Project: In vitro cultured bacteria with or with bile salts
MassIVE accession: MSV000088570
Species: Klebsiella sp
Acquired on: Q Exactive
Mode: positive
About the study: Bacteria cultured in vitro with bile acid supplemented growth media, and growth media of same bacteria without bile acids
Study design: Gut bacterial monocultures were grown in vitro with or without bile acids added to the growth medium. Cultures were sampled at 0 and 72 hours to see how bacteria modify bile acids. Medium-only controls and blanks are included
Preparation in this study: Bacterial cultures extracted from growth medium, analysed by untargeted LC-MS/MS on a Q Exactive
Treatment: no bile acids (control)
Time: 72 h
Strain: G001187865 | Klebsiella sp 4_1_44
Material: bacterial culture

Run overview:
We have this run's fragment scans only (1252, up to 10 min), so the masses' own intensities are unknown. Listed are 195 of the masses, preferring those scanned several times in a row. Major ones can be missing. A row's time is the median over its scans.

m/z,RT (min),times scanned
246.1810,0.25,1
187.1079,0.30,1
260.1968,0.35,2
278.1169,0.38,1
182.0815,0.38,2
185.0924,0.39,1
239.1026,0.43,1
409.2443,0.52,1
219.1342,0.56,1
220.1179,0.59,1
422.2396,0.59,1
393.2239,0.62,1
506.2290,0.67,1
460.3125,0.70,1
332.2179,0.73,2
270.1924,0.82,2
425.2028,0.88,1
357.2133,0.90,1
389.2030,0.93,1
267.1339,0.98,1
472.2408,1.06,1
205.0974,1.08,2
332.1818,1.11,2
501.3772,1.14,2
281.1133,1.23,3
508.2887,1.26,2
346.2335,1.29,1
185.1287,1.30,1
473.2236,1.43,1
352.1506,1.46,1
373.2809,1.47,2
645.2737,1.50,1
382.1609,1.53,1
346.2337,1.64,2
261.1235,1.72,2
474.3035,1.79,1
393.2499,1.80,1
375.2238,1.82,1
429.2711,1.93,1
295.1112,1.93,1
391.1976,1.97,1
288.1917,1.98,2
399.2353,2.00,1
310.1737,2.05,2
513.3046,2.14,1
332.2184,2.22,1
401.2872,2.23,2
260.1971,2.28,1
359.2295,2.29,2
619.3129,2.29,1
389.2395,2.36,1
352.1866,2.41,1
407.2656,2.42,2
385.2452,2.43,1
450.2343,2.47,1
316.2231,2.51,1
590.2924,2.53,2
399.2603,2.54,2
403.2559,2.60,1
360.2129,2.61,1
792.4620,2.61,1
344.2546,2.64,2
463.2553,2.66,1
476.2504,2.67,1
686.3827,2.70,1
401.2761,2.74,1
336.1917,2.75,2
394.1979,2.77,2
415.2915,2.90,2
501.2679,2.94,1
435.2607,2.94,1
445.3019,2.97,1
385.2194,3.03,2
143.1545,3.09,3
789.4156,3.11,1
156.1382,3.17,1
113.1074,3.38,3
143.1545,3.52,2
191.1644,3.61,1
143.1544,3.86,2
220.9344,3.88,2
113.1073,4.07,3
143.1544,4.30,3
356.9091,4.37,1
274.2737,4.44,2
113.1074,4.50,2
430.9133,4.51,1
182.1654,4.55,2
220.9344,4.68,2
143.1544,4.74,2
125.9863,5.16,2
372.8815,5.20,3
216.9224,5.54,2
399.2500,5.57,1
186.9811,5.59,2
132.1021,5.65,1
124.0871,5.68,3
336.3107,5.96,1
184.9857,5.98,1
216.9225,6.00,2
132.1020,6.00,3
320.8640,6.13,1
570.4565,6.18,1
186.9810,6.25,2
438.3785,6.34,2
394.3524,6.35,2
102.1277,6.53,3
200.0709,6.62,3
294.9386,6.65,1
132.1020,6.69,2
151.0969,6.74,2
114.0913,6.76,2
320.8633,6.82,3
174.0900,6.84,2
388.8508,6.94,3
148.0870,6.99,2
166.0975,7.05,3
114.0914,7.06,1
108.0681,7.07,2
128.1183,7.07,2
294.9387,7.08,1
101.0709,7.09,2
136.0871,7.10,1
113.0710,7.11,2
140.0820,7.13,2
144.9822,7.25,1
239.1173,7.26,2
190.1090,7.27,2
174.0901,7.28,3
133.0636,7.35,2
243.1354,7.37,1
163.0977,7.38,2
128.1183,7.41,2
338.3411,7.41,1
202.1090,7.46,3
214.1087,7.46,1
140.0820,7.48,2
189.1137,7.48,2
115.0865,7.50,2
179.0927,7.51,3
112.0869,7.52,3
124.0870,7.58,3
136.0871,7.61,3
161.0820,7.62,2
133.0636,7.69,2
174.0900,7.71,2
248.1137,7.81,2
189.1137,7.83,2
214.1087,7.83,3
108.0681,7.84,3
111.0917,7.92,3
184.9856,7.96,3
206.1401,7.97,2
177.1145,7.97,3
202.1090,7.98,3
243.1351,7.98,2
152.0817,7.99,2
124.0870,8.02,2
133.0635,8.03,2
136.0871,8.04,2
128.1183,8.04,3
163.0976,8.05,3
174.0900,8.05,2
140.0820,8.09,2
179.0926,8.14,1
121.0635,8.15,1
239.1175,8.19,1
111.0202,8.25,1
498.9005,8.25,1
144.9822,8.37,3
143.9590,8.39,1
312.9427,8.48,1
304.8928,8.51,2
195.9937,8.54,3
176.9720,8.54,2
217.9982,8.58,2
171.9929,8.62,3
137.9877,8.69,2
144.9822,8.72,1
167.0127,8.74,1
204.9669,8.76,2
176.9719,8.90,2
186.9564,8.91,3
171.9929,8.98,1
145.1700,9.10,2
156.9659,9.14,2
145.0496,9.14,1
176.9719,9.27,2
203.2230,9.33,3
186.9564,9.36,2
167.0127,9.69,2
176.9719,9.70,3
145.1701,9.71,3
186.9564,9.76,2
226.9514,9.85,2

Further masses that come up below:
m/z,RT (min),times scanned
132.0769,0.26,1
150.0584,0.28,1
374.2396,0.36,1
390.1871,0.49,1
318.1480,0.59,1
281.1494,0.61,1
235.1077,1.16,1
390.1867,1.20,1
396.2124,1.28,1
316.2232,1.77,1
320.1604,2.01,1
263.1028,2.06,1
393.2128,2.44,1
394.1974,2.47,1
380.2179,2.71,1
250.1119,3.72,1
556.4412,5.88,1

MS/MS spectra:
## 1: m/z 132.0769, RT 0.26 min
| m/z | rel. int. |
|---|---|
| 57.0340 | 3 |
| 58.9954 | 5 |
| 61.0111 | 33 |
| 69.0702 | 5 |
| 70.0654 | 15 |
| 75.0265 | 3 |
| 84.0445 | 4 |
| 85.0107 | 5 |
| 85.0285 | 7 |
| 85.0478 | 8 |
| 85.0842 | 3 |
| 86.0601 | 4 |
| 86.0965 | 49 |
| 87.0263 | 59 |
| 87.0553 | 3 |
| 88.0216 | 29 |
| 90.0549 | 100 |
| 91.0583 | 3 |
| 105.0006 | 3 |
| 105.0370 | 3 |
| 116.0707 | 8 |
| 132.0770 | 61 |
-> [M+H]+ of C4H9N3O2; best candidate, uncertain: Creatine, CN(CC(=O)O)C(=N)N.

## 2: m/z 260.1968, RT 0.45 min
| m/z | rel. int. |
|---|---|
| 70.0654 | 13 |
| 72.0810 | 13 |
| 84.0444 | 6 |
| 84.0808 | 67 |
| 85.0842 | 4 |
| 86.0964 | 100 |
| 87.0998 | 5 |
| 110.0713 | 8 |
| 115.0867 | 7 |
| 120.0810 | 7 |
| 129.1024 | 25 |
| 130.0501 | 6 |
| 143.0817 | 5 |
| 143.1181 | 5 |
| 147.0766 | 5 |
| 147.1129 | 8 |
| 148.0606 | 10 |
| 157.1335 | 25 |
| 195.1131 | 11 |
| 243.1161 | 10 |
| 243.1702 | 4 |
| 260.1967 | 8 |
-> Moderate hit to Lysyl-Isoleucine, CCC(C)C(NC(=O)C(N)CCCCN)C(=O)O; C12H25N3O3 as [M+H]+. The formula is firmer than the structure.
Annotated peaks:
- 70.0654: C4H8N+
- 72.0810: C4H10N+
- 84.0444: C4H6NO+
- 84.0808: C5H10N+
- 86.0964: C5H12N+
- 129.1024: C6H13N2O+
- 130.0501: C5H8NO3+
- 143.1181: C7H15N2O+
- 147.0766: C5H11N2O3+
- 147.1129: C6H15N2O2+
- 243.1702: C12H23N2O3+ loss of NH3
- 260.1967: C12H26N3O3+ precursor

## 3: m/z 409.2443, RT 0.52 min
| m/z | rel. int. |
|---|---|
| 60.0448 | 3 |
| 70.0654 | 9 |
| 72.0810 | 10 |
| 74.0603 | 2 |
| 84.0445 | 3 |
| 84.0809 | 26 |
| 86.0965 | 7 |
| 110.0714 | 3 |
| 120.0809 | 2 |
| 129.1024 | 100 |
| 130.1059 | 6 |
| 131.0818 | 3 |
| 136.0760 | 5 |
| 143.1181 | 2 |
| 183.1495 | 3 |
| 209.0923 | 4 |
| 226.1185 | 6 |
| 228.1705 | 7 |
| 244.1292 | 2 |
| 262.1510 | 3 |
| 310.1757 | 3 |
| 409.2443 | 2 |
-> Tentatively Val-Lys-Tyr, CC(C)C(N)C(=O)NC(CCCCN)C(=O)NC(Cc1ccc(O)cc1)C(=O)O or a related isomer (C20H32N4O5, [M+H]+). (p = 0.52). Likely class: Polypeptides.
Candidates for C20H32N4O5 [M+H]+, with the chance of each:
- Val-Lys-Tyr, CC(C)C(N)C(=O)NC(CCCCN)C(=O)NC(Cc1ccc(O)cc1)C(=O)O: 0.36
- Val-Tyr-Lys, CC(C)C(N)C(=O)NC(Cc1ccc(O)cc1)C(=O)NC(CCCCN)C(=O)O: 0.04
- not listed: 0.60
Annotated peaks:
- 70.0654: C4H8N+
- 72.0810: C4H10N+
- 84.0809: C5H10N+
- 86.0965: C5H12N+
- 129.1024: C6H13N2O+
- 136.0760: C8H10NO+
- 226.1185: C10H16N3O3+
- 228.1705: C11H22N3O2+
- 409.2443: C20H33N4O5+ precursor

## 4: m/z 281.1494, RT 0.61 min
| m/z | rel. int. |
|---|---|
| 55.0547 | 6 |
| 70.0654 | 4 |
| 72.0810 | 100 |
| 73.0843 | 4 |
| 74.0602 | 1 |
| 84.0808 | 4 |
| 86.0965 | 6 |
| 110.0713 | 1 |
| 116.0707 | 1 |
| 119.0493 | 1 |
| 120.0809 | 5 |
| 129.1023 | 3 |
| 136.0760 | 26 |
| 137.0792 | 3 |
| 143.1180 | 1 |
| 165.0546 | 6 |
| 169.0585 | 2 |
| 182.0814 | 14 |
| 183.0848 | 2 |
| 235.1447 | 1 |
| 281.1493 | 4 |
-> C14H20N2O4, seen as [M+H]+. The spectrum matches Val-Tyr, CC(C)C(N)C(=O)NC(Cc1ccc(O)cc1)C(=O)O (MSI level 2).
Annotated peaks:
- 55.0547: C4H7+
- 72.0810: C4H10N+ valine immonium
- 119.0493: C8H7O+
- 136.0760: C8H10NO+ tyrosine immonium
- 165.0546: C9H9O3+ (piece *C(Cc1ccc(O)cc1)C(=O)O)
- 182.0814: C9H12NO3+ (piece *NC(Cc1ccc(O)cc1)C(=O)O)
- 235.1447: C13H19N2O2+ loss of CH2O2
- 281.1493: C14H21N2O4+ precursor

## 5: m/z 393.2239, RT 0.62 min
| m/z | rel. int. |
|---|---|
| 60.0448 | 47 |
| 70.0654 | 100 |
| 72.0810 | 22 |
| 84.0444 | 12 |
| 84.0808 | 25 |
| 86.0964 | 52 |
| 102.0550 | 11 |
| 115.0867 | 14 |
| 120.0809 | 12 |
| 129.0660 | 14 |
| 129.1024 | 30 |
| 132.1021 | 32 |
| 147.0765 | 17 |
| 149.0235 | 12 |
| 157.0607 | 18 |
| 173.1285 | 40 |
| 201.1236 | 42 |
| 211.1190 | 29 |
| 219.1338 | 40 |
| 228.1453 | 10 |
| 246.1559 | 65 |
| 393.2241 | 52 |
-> Tentatively Ala-Arg-Phe, CC(N)C(=O)NC(CCCN=C(N)N)C(=O)NC(Cc1ccccc1)C(=O)O or a related isomer (C18H28N6O4, [M+H]+). (p = 0.52).
Candidates for C18H28N6O4 [M+H]+, with the chance of each:
- Ala-Arg-Phe, CC(N)C(=O)NC(CCCN=C(N)N)C(=O)NC(Cc1ccccc1)C(=O)O: 0.18
- Phe-Ala-Arg, CC(NC(=O)C(N)Cc1ccccc1)C(=O)NC(CCCNC(=N)N)C(=O)O: 0.12
- not listed: 0.70
Annotated peaks:
- 60.0448: C2H6NO+
- 70.0654: C4H8N+
- 72.0810: C4H10N+
- 84.0444: C4H6NO+
- 84.0808: C5H10N+
- 86.0964: C5H12N+
- 102.0550: C4H8NO2+
- 115.0867: C5H11N2O+
- 120.0809: C8H10N+
- 129.0660: C5H9N2O2+
- 129.1024: C6H13N2O+
- 132.1021: C6H14NO2+
- 147.0765: C5H11N2O3+
- 149.0235: C8H5O3+
- 157.0607: C6H9N2O3+
- 173.1285: C8H17N2O2+
- 201.1236: C9H17N2O3+
- 211.1190: C9H15N4O2+
- 219.1338: C9H19N2O4+
- 228.1453: C9H18N5O2+
- 246.1559: C9H20N5O3+
- 393.2241: C18H29N6O4+ precursor

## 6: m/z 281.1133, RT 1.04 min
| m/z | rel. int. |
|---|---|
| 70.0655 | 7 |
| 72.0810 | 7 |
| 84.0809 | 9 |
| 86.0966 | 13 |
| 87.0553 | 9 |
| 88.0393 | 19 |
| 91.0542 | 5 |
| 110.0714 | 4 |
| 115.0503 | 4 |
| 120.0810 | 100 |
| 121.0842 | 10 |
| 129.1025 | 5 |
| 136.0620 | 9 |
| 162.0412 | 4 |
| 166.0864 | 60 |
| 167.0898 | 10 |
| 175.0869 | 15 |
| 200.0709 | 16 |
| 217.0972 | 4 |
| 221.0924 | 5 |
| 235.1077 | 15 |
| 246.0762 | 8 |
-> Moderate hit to Asp-Phe, NC(CC(=O)O)C(=O)NC(Cc1ccccc1)C(=O)O; C13H16N2O5 as [M+H]+. The formula is firmer than the structure.
Annotated peaks:
- 88.0393: C3H6NO2+
- 91.0542: C7H7+
- 120.0810: C8H10N+
- 166.0864: C9H12NO2+
- 175.0869: C10H11N2O+
- 200.0709: C12H10NO2+
- 217.0972: C12H13N2O2+ loss of CH2O2 + H2O
- 221.0924: C11H13N2O3+ loss of C2H4O2
- 235.1077: C12H15N2O3+ loss of CH2O2
- 246.0762: C13H12NO4+ loss of H2O + NH3

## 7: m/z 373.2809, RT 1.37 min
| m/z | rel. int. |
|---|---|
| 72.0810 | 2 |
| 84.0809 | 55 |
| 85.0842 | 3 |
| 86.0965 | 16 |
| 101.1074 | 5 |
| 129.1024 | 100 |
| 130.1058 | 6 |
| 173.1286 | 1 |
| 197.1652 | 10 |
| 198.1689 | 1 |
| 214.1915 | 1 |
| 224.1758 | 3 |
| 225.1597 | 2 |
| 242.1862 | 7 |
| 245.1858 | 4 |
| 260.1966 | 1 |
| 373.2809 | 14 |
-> Tentatively Leu-Lys-Leu, CC(C)CC(N)C(=O)NC(CCCCN)C(=O)NC(CC(C)C)C(=O)O or a related isomer (C18H36N4O4, [M+H]+). (p = 0.52).
Annotated peaks:
- 84.0809: C5H10N+
- 86.0965: C5H12N+
- 101.1074: C5H13N2+
- 129.1024: C6H13N2O+
- 197.1652: C11H21N2O+
- 242.1862: C12H24N3O2+
- 373.2809: C18H37N4O4+ precursor

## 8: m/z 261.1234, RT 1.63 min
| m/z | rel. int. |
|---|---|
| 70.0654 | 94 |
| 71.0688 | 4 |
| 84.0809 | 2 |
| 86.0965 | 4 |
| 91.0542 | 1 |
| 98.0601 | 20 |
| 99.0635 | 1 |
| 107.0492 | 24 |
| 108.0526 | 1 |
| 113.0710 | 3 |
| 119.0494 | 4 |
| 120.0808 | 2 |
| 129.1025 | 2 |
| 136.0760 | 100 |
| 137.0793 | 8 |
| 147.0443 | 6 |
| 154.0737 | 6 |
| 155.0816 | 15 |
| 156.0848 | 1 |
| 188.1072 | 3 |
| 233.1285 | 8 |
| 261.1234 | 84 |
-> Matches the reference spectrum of cyclo(tyrosyl-prolyl). Formula C14H16N2O3, ion [M+H]+, structure O=C1NC(Cc2ccc(O)cc2)C(=O)N2CCCC12.
Annotated peaks:
- 70.0654: C4H8N+ pyrrolinium (proline/pyrrolidine immonium)
- 98.0601: C5H8NO+
- 107.0492: C7H7O+ hydroxybenzyl
- 113.0710: C5H9N2O+
- 119.0494: C8H7O+
- 136.0760: C8H10NO+ tyrosine immonium
- 147.0443: C9H7O2+
- 155.0816: C7H11N2O2+ (piece *C1NC(=O)C2CCCN2C1=O)
- 188.1072: C12H14NO+ loss of C2H3NO2
- 233.1285: C13H17N2O2+ loss of CO
- 261.1234: C14H17N2O3+ precursor

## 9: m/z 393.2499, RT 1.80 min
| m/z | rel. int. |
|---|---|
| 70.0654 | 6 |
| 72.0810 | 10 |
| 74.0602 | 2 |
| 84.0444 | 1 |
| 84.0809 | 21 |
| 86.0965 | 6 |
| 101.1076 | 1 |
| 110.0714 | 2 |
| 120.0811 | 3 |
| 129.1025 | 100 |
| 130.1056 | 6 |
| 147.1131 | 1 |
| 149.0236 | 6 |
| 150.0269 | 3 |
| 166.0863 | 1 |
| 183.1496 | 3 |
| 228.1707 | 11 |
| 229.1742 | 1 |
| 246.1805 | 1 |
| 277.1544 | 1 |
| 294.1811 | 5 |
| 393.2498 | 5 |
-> Tentatively Val-Lys-Phe, CC(C)C(N)C(=O)NC(CCCCN)C(=O)NC(Cc1ccccc1)C(=O)O or a related isomer (C20H32N4O4, [M+H]+). (p = 0.61). Likely class: Polypeptides.
Annotated peaks:
- 70.0654: C4H8N+
- 72.0810: C4H10N+
- 84.0809: C5H10N+
- 86.0965: C5H12N+
- 129.1025: C6H13N2O+
- 149.0236: C8H5O3+
- 228.1707: C11H22N3O2+
- 294.1811: C15H24N3O3+ loss of C5H9NO
- 393.2498: C20H33N4O4+ precursor

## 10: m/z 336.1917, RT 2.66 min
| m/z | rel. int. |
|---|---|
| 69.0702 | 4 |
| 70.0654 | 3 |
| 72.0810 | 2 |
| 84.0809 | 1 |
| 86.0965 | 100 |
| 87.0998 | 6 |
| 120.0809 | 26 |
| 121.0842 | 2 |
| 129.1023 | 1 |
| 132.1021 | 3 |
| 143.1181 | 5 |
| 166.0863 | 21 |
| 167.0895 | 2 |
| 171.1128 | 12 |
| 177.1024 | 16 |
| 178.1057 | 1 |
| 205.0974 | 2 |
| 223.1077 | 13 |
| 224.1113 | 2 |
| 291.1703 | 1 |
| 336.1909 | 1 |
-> Tentatively Ile-Gly-Phe, CCC(C)C(N)C(=O)NCC(=O)NC(Cc1ccccc1)C(=O)O or a related isomer (C17H25N3O4, [M+H]+). (p = 0.61).
Annotated peaks:
- 86.0965: C5H12N+
- 120.0809: C8H10N+
- 143.1181: C7H15N2O+
- 166.0863: C9H12NO2+
- 171.1128: C8H15N2O2+
- 177.1024: C10H13N2O+
- 223.1077: C11H15N2O3+
- 336.1909: C17H26N3O4+ precursor

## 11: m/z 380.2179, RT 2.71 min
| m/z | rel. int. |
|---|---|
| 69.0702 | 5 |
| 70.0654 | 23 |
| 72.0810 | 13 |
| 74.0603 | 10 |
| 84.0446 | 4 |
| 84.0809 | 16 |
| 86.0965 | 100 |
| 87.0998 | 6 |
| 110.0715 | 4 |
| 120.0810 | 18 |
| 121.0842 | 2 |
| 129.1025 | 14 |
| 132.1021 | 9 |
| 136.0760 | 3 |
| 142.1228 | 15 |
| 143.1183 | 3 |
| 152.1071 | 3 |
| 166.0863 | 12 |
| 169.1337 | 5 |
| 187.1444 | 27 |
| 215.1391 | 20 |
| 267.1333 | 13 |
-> Tentatively Thr-Ile-Phe, CCC(C)C(NC(=O)C(N)C(C)O)C(=O)NC(Cc1ccccc1)C(=O)O or a related isomer (C19H29N3O5, [M+H]+). (p = 0.52). Likely class: Polypeptides.
Annotated peaks:
- 69.0702: C5H9+
- 70.0654: C4H8N+
- 72.0810: C4H10N+
- 74.0603: C3H8NO+
- 84.0446: C4H6NO+
- 84.0809: C5H10N+
- 86.0965: C5H12N+
- 120.0810: C8H10N+
- 129.1025: C6H13N2O+
- 132.1021: C6H14NO2+
- 142.1228: C8H16NO+
- 166.0863: C9H12NO2+
- 169.1337: C9H17N2O+
- 187.1444: C9H19N2O2+
- 215.1391: C10H19N2O3+
- 267.1333: C13H19N2O4+

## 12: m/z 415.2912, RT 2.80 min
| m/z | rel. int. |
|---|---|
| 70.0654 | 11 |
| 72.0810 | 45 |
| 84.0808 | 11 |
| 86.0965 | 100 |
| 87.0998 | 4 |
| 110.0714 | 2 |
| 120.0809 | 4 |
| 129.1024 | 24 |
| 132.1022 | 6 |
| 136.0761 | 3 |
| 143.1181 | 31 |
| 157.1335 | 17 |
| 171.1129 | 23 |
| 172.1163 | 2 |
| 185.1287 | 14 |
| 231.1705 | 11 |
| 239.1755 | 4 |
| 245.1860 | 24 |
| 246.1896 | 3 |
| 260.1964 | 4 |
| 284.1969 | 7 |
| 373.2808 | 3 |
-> Tentatively CC(C)CC(NC(=O)C(CC(C)C)NC(=O)C(NC(=O)C(C)N)C(C)C)C(=O)O or a related isomer (C20H38N4O5, [M+H]+). (p = 0.51).
Annotated peaks:
- 70.0654: C4H8N+
- 72.0810: C4H10N+
- 84.0808: C5H10N+
- 86.0965: C5H12N+
- 120.0809: C8H10N+
- 129.1024: C6H13N2O+
- 132.1022: C6H14NO2+
- 143.1181: C7H15N2O+
- 157.1335: C8H17N2O+
- 171.1129: C8H15N2O2+
- 185.1287: C9H17N2O2+
- 231.1705: C11H23N2O3+
- 239.1755: C13H23N2O2+
- 245.1860: C12H25N2O3+
- 284.1969: C14H26N3O3+

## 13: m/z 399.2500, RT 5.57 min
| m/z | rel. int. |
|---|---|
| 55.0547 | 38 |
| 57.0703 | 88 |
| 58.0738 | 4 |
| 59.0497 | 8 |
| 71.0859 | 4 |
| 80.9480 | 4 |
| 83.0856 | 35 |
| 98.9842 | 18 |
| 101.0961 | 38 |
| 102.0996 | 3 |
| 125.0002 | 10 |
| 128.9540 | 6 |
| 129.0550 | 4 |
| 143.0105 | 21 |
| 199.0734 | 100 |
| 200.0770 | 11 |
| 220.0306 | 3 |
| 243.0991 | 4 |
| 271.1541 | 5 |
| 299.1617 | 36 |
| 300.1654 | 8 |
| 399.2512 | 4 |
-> Best structure, with high confidence: Tri(butoxyethyl)phosphate, CCCCOCCOP(=O)(OCCOCCCC)OCCOCCCC (C18H39O7P, [M+H]+). (p = 0.96).
Candidates for C18H39O7P [M+H]+, with the chance of each:
- Tri(butoxyethyl)phosphate, CCCCOCCOP(=O)(OCCOCCCC)OCCOCCCC: 0.96
- not listed: 0.04
Annotated peaks:
- 55.0547: C4H7+
- 57.0703: C4H9+ (piece *CCCC)
- 59.0497: C3H7O+
- 83.0856: C6H11+
- 98.9842: H4O4P+
- 101.0961: C6H13O+ (piece *CCOCCCC)
- 125.0002: C2H6O4P+
- 143.0105: C2H8O5P+
- 199.0734: C6H16O5P+
- 299.1617: C12H28O6P+ (piece *OP(=O)(OCCOCCCC)OCCOCCCC)
- 399.2512: C18H40O7P+ precursor

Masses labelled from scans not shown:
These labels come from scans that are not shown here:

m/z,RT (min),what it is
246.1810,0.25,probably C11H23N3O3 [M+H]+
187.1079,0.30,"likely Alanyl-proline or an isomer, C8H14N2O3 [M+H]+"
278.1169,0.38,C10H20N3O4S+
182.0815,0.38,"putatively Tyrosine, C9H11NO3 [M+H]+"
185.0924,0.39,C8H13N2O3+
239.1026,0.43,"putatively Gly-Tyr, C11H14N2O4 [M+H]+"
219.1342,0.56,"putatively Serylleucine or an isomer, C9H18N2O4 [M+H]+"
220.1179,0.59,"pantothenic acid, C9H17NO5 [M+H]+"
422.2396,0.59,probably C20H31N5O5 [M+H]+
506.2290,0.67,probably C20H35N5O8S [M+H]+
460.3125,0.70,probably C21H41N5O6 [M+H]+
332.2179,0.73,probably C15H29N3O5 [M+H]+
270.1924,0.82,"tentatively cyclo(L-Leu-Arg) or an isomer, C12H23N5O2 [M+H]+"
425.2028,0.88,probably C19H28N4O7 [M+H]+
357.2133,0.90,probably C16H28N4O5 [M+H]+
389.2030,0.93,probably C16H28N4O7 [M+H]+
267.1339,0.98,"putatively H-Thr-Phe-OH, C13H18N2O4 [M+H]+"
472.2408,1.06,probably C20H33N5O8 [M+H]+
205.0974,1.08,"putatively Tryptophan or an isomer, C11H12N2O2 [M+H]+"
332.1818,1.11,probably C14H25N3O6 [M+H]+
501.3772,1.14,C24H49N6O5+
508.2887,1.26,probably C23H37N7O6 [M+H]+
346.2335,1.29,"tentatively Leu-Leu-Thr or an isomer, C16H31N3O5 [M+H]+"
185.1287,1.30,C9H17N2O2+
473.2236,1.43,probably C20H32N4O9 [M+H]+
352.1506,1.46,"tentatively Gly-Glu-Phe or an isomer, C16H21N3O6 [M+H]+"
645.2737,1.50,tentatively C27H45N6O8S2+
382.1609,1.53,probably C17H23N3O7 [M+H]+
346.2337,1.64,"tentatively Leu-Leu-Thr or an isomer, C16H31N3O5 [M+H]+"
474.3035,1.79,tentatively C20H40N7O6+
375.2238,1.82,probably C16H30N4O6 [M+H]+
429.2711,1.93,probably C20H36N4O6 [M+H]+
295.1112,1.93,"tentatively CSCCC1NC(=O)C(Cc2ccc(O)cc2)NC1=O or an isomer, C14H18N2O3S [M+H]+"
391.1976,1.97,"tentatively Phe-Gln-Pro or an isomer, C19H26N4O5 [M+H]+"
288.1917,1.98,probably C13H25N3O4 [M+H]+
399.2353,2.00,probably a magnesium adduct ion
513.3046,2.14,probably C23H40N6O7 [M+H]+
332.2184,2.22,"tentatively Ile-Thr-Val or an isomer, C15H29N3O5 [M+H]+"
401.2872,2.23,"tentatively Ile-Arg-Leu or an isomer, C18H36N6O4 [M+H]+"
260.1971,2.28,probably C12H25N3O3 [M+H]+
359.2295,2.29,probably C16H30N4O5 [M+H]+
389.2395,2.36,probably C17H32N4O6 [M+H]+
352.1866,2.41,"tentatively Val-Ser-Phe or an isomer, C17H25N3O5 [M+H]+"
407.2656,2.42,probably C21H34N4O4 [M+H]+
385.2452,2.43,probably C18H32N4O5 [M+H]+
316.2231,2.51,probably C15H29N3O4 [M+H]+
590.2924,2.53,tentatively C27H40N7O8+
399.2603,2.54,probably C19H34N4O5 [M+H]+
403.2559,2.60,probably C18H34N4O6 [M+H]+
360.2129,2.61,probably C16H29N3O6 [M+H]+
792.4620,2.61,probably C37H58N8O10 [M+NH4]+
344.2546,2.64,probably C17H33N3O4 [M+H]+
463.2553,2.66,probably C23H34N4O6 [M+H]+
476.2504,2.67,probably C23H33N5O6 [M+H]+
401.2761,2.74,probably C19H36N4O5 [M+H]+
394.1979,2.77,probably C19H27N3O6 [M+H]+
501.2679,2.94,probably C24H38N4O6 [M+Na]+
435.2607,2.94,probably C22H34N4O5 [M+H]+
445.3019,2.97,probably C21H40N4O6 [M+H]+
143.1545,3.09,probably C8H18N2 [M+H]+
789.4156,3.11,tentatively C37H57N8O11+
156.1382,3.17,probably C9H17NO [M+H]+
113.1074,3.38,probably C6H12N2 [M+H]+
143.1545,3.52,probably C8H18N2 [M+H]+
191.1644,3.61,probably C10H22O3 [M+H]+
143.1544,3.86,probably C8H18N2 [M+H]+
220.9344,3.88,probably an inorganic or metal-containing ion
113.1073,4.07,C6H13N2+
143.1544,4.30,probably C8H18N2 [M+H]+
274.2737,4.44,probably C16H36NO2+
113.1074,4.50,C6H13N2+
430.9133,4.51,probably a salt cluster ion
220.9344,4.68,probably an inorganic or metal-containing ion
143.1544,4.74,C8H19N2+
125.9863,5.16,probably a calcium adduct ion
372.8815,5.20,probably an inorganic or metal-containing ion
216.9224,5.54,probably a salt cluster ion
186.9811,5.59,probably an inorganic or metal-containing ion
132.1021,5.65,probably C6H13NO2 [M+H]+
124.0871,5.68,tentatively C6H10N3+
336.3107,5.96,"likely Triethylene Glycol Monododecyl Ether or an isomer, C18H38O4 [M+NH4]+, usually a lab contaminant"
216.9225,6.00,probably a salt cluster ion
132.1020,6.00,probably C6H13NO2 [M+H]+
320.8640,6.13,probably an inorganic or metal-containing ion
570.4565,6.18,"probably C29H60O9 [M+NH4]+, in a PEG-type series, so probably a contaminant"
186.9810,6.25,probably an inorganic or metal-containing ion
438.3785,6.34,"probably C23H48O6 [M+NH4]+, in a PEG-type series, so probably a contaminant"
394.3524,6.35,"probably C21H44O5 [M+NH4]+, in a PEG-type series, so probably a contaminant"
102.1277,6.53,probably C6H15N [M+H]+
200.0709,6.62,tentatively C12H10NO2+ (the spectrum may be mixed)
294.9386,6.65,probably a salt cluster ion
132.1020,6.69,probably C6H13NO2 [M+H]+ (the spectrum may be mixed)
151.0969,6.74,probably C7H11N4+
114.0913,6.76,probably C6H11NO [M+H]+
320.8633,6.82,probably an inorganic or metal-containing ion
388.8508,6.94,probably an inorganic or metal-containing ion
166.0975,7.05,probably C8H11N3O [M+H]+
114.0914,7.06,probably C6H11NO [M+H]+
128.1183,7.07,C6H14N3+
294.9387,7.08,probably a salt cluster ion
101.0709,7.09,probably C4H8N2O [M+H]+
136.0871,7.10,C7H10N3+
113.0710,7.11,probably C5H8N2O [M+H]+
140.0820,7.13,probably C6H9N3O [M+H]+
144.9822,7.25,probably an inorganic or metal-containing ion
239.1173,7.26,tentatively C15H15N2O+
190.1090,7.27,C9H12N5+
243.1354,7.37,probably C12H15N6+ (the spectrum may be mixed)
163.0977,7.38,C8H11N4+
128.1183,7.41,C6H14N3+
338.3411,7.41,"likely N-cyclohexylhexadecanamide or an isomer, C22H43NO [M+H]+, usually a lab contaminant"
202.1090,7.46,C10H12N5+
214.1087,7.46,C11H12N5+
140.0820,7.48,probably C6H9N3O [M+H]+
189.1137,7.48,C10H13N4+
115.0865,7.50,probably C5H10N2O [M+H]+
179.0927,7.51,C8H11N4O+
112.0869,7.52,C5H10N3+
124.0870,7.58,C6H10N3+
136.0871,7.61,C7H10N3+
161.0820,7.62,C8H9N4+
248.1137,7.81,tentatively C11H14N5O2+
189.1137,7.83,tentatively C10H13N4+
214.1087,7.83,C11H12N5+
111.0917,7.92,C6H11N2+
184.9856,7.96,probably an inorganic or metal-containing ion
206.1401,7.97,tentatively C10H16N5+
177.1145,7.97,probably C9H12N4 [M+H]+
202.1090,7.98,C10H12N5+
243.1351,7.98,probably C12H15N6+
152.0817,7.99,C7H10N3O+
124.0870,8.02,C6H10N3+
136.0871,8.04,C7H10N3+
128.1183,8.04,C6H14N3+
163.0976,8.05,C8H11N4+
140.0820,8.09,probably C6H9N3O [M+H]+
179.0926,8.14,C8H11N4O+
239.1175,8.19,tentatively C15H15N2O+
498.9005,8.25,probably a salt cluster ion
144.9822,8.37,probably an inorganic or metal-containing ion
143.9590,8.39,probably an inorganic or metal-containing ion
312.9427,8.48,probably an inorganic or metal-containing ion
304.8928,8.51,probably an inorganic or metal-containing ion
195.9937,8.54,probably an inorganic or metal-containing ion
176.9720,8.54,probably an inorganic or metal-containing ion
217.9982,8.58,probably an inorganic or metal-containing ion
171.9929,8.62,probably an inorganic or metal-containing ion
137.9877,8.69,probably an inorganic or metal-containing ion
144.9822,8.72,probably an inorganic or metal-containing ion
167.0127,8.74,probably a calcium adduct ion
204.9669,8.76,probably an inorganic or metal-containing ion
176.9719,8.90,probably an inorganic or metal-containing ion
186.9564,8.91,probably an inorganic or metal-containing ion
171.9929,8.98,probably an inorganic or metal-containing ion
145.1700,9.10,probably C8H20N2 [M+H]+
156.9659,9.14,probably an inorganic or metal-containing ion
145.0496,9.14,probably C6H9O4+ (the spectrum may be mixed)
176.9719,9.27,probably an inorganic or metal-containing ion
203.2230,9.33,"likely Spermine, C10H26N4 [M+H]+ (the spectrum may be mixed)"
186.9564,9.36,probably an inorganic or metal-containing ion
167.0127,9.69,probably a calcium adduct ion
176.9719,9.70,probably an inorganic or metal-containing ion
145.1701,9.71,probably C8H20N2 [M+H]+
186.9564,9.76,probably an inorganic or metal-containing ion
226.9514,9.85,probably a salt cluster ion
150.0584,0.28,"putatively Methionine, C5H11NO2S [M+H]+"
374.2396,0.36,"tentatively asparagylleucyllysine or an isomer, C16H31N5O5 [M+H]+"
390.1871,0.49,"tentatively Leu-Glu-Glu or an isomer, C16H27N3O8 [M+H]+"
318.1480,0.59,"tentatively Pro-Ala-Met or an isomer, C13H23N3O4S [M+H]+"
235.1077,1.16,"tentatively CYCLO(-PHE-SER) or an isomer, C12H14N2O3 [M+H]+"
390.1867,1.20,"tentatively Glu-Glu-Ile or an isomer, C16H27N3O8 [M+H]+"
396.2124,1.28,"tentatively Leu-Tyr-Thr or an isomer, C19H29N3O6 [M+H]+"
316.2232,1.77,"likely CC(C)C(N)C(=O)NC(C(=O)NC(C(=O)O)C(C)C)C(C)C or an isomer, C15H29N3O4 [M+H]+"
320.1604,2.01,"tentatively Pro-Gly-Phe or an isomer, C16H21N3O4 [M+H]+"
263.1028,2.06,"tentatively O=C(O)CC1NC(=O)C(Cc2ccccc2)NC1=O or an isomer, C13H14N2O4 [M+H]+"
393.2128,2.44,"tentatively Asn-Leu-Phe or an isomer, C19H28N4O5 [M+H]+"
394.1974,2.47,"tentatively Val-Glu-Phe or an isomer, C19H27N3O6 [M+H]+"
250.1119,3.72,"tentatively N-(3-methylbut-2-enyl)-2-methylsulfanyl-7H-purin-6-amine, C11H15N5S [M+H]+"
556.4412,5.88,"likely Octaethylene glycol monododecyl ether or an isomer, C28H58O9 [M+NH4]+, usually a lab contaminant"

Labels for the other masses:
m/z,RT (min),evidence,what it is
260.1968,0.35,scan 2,"tentatively Lysyl-Isoleucine or an isomer, C12H25N3O3 [M+H]+"
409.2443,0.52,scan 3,"tentatively Val-Lys-Tyr or an isomer, C20H32N4O5 [M+H]+"
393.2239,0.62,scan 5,"tentatively Ala-Arg-Phe or an isomer, C18H28N6O4 [M+H]+"
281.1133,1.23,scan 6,"tentatively Asp-Phe or an isomer, C13H16N2O5 [M+H]+"
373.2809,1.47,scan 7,"tentatively Leu-Lys-Leu or an isomer, C18H36N4O4 [M+H]+"
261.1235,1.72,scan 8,"putatively cyclo(tyrosyl-prolyl), C14H16N2O3 [M+H]+"
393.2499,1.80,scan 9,"tentatively Val-Lys-Phe or an isomer, C20H32N4O4 [M+H]+"
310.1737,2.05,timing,probably [M+Na]+ of the molecule that gives 288.1917 (C13H25N3O4)
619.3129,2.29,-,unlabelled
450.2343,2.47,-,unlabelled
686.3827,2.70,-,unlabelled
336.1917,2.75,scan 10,"tentatively Ile-Gly-Phe or an isomer, C17H25N3O4 [M+H]+"
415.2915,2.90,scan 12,"tentatively CC(C)CC(NC(=O)C(CC(C)C)NC(=O)C(NC(=O)C(C)N)C(C)C)C(=O)O or an isomer, C20H38N4O5 [M+H]+"
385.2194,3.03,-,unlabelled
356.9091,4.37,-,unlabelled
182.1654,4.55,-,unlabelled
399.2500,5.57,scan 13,"Tri(butoxyethyl)phosphate, C18H39O7P [M+H]+, usually a lab contaminant"
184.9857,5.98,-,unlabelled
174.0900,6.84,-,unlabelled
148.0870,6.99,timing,probably [M+H-H2O]+ of the molecule that gives 166.0975 (C8H11N3O)
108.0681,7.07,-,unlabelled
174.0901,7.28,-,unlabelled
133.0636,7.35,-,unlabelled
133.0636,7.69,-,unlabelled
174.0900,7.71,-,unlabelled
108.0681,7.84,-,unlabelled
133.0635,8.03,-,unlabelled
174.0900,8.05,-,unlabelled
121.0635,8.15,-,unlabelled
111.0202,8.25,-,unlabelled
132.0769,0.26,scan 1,"tentatively Creatine, C4H9N3O2 [M+H]+"
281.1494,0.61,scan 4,"putatively Val-Tyr, C14H20N2O4 [M+H]+"
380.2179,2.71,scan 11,"tentatively Thr-Ile-Phe or an isomer, C19H29N3O5 [M+H]+"

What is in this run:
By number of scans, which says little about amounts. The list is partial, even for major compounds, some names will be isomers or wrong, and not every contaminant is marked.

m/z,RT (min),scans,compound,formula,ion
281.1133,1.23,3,tentatively Asp-Phe or an isomer,C13H16N2O5,[M+H]+
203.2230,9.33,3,likely Spermine (the spectrum may be mixed),C10H26N4,[M+H]+
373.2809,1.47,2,tentatively Leu-Lys-Leu or an isomer,C18H36N4O4,[M+H]+
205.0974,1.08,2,putatively Tryptophan or an isomer,C11H12N2O2,[M+H]+
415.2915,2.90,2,tentatively CC(C)CC(NC(=O)C(CC(C)C)NC(=O)C(NC(=O)C(C)N)C(C)C)C(=O)O or an isomer,C20H38N4O5,[M+H]+
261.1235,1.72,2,putatively cyclo(tyrosyl-prolyl),C14H16N2O3,[M+H]+
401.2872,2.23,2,tentatively Ile-Arg-Leu or an isomer,C18H36N6O4,[M+H]+
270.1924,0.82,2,tentatively cyclo(L-Leu-Arg) or an isomer,C12H23N5O2,[M+H]+
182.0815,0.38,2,putatively Tyrosine,C9H11NO3,[M+H]+
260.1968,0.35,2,tentatively Lysyl-Isoleucine or an isomer,C12H25N3O3,[M+H]+
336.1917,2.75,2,tentatively Ile-Gly-Phe or an isomer,C17H25N3O4,[M+H]+
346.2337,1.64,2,tentatively Leu-Leu-Thr or an isomer,C16H31N3O5,[M+H]+
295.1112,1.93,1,tentatively CSCCC1NC(=O)C(Cc2ccc(O)cc2)NC1=O or an isomer,C14H18N2O3S,[M+H]+
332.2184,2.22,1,tentatively Ile-Thr-Val or an isomer,C15H29N3O5,[M+H]+
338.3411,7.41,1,"likely N-cyclohexylhexadecanamide or an isomer, usually a lab contaminant",C22H43NO,[M+H]+
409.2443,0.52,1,tentatively Val-Lys-Tyr or an isomer,C20H32N4O5,[M+H]+
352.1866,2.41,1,tentatively Val-Ser-Phe or an isomer,C17H25N3O5,[M+H]+
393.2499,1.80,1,tentatively Val-Lys-Phe or an isomer,C20H32N4O4,[M+H]+
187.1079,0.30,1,likely Alanyl-proline or an isomer,C8H14N2O3,[M+H]+
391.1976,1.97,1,tentatively Phe-Gln-Pro or an isomer,C19H26N4O5,[M+H]+
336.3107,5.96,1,"likely Triethylene Glycol Monododecyl Ether or an isomer, usually a lab contaminant",C18H38O4,[M+NH4]+
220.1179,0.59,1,pantothenic acid,C9H17NO5,[M+H]+
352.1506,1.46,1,tentatively Gly-Glu-Phe or an isomer,C16H21N3O6,[M+H]+
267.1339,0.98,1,putatively H-Thr-Phe-OH,C13H18N2O4,[M+H]+
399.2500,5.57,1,"Tri(butoxyethyl)phosphate, usually a lab contaminant",C18H39O7P,[M+H]+
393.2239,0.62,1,tentatively Ala-Arg-Phe or an isomer,C18H28N6O4,[M+H]+
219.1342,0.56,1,putatively Serylleucine or an isomer,C9H18N2O4,[M+H]+
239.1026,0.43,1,putatively Gly-Tyr,C11H14N2O4,[M+H]+
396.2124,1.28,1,tentatively Leu-Tyr-Thr or an isomer,C19H29N3O6,[M+H]+
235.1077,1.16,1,tentatively CYCLO(-PHE-SER) or an isomer,C12H14N2O3,[M+H]+
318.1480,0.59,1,tentatively Pro-Ala-Met or an isomer,C13H23N3O4S,[M+H]+
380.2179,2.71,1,tentatively Thr-Ile-Phe or an isomer,C19H29N3O5,[M+H]+
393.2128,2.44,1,tentatively Asn-Leu-Phe or an isomer,C19H28N4O5,[M+H]+
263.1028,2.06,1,tentatively O=C(O)CC1NC(=O)C(Cc2ccccc2)NC1=O or an isomer,C13H14N2O4,[M+H]+
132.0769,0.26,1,tentatively Creatine,C4H9N3O2,[M+H]+
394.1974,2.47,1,tentatively Val-Glu-Phe or an isomer,C19H27N3O6,[M+H]+
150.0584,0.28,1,putatively Methionine,C5H11NO2S,[M+H]+
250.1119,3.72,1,tentatively N-(3-methylbut-2-enyl)-2-methylsulfanyl-7H-purin-6-amine,C11H15N5S,[M+H]+
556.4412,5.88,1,"likely Octaethylene glycol monododecyl ether or an isomer, usually a lab contaminant",C28H58O9,[M+NH4]+
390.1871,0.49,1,tentatively Leu-Glu-Glu or an isomer,C16H27N3O8,[M+H]+
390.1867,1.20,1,tentatively Glu-Glu-Ile or an isomer,C16H27N3O8,[M+H]+
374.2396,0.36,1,tentatively asparagylleucyllysine or an isomer,C16H31N5O5,[M+H]+
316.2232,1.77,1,likely CC(C)C(N)C(=O)NC(C(=O)NC(C(=O)O)C(C)C)C(C)C or an isomer,C15H29N3O4,[M+H]+
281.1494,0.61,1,putatively Val-Tyr,C14H20N2O4,[M+H]+
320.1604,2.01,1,tentatively Pro-Gly-Phe or an isomer,C16H21N3O4,[M+H]+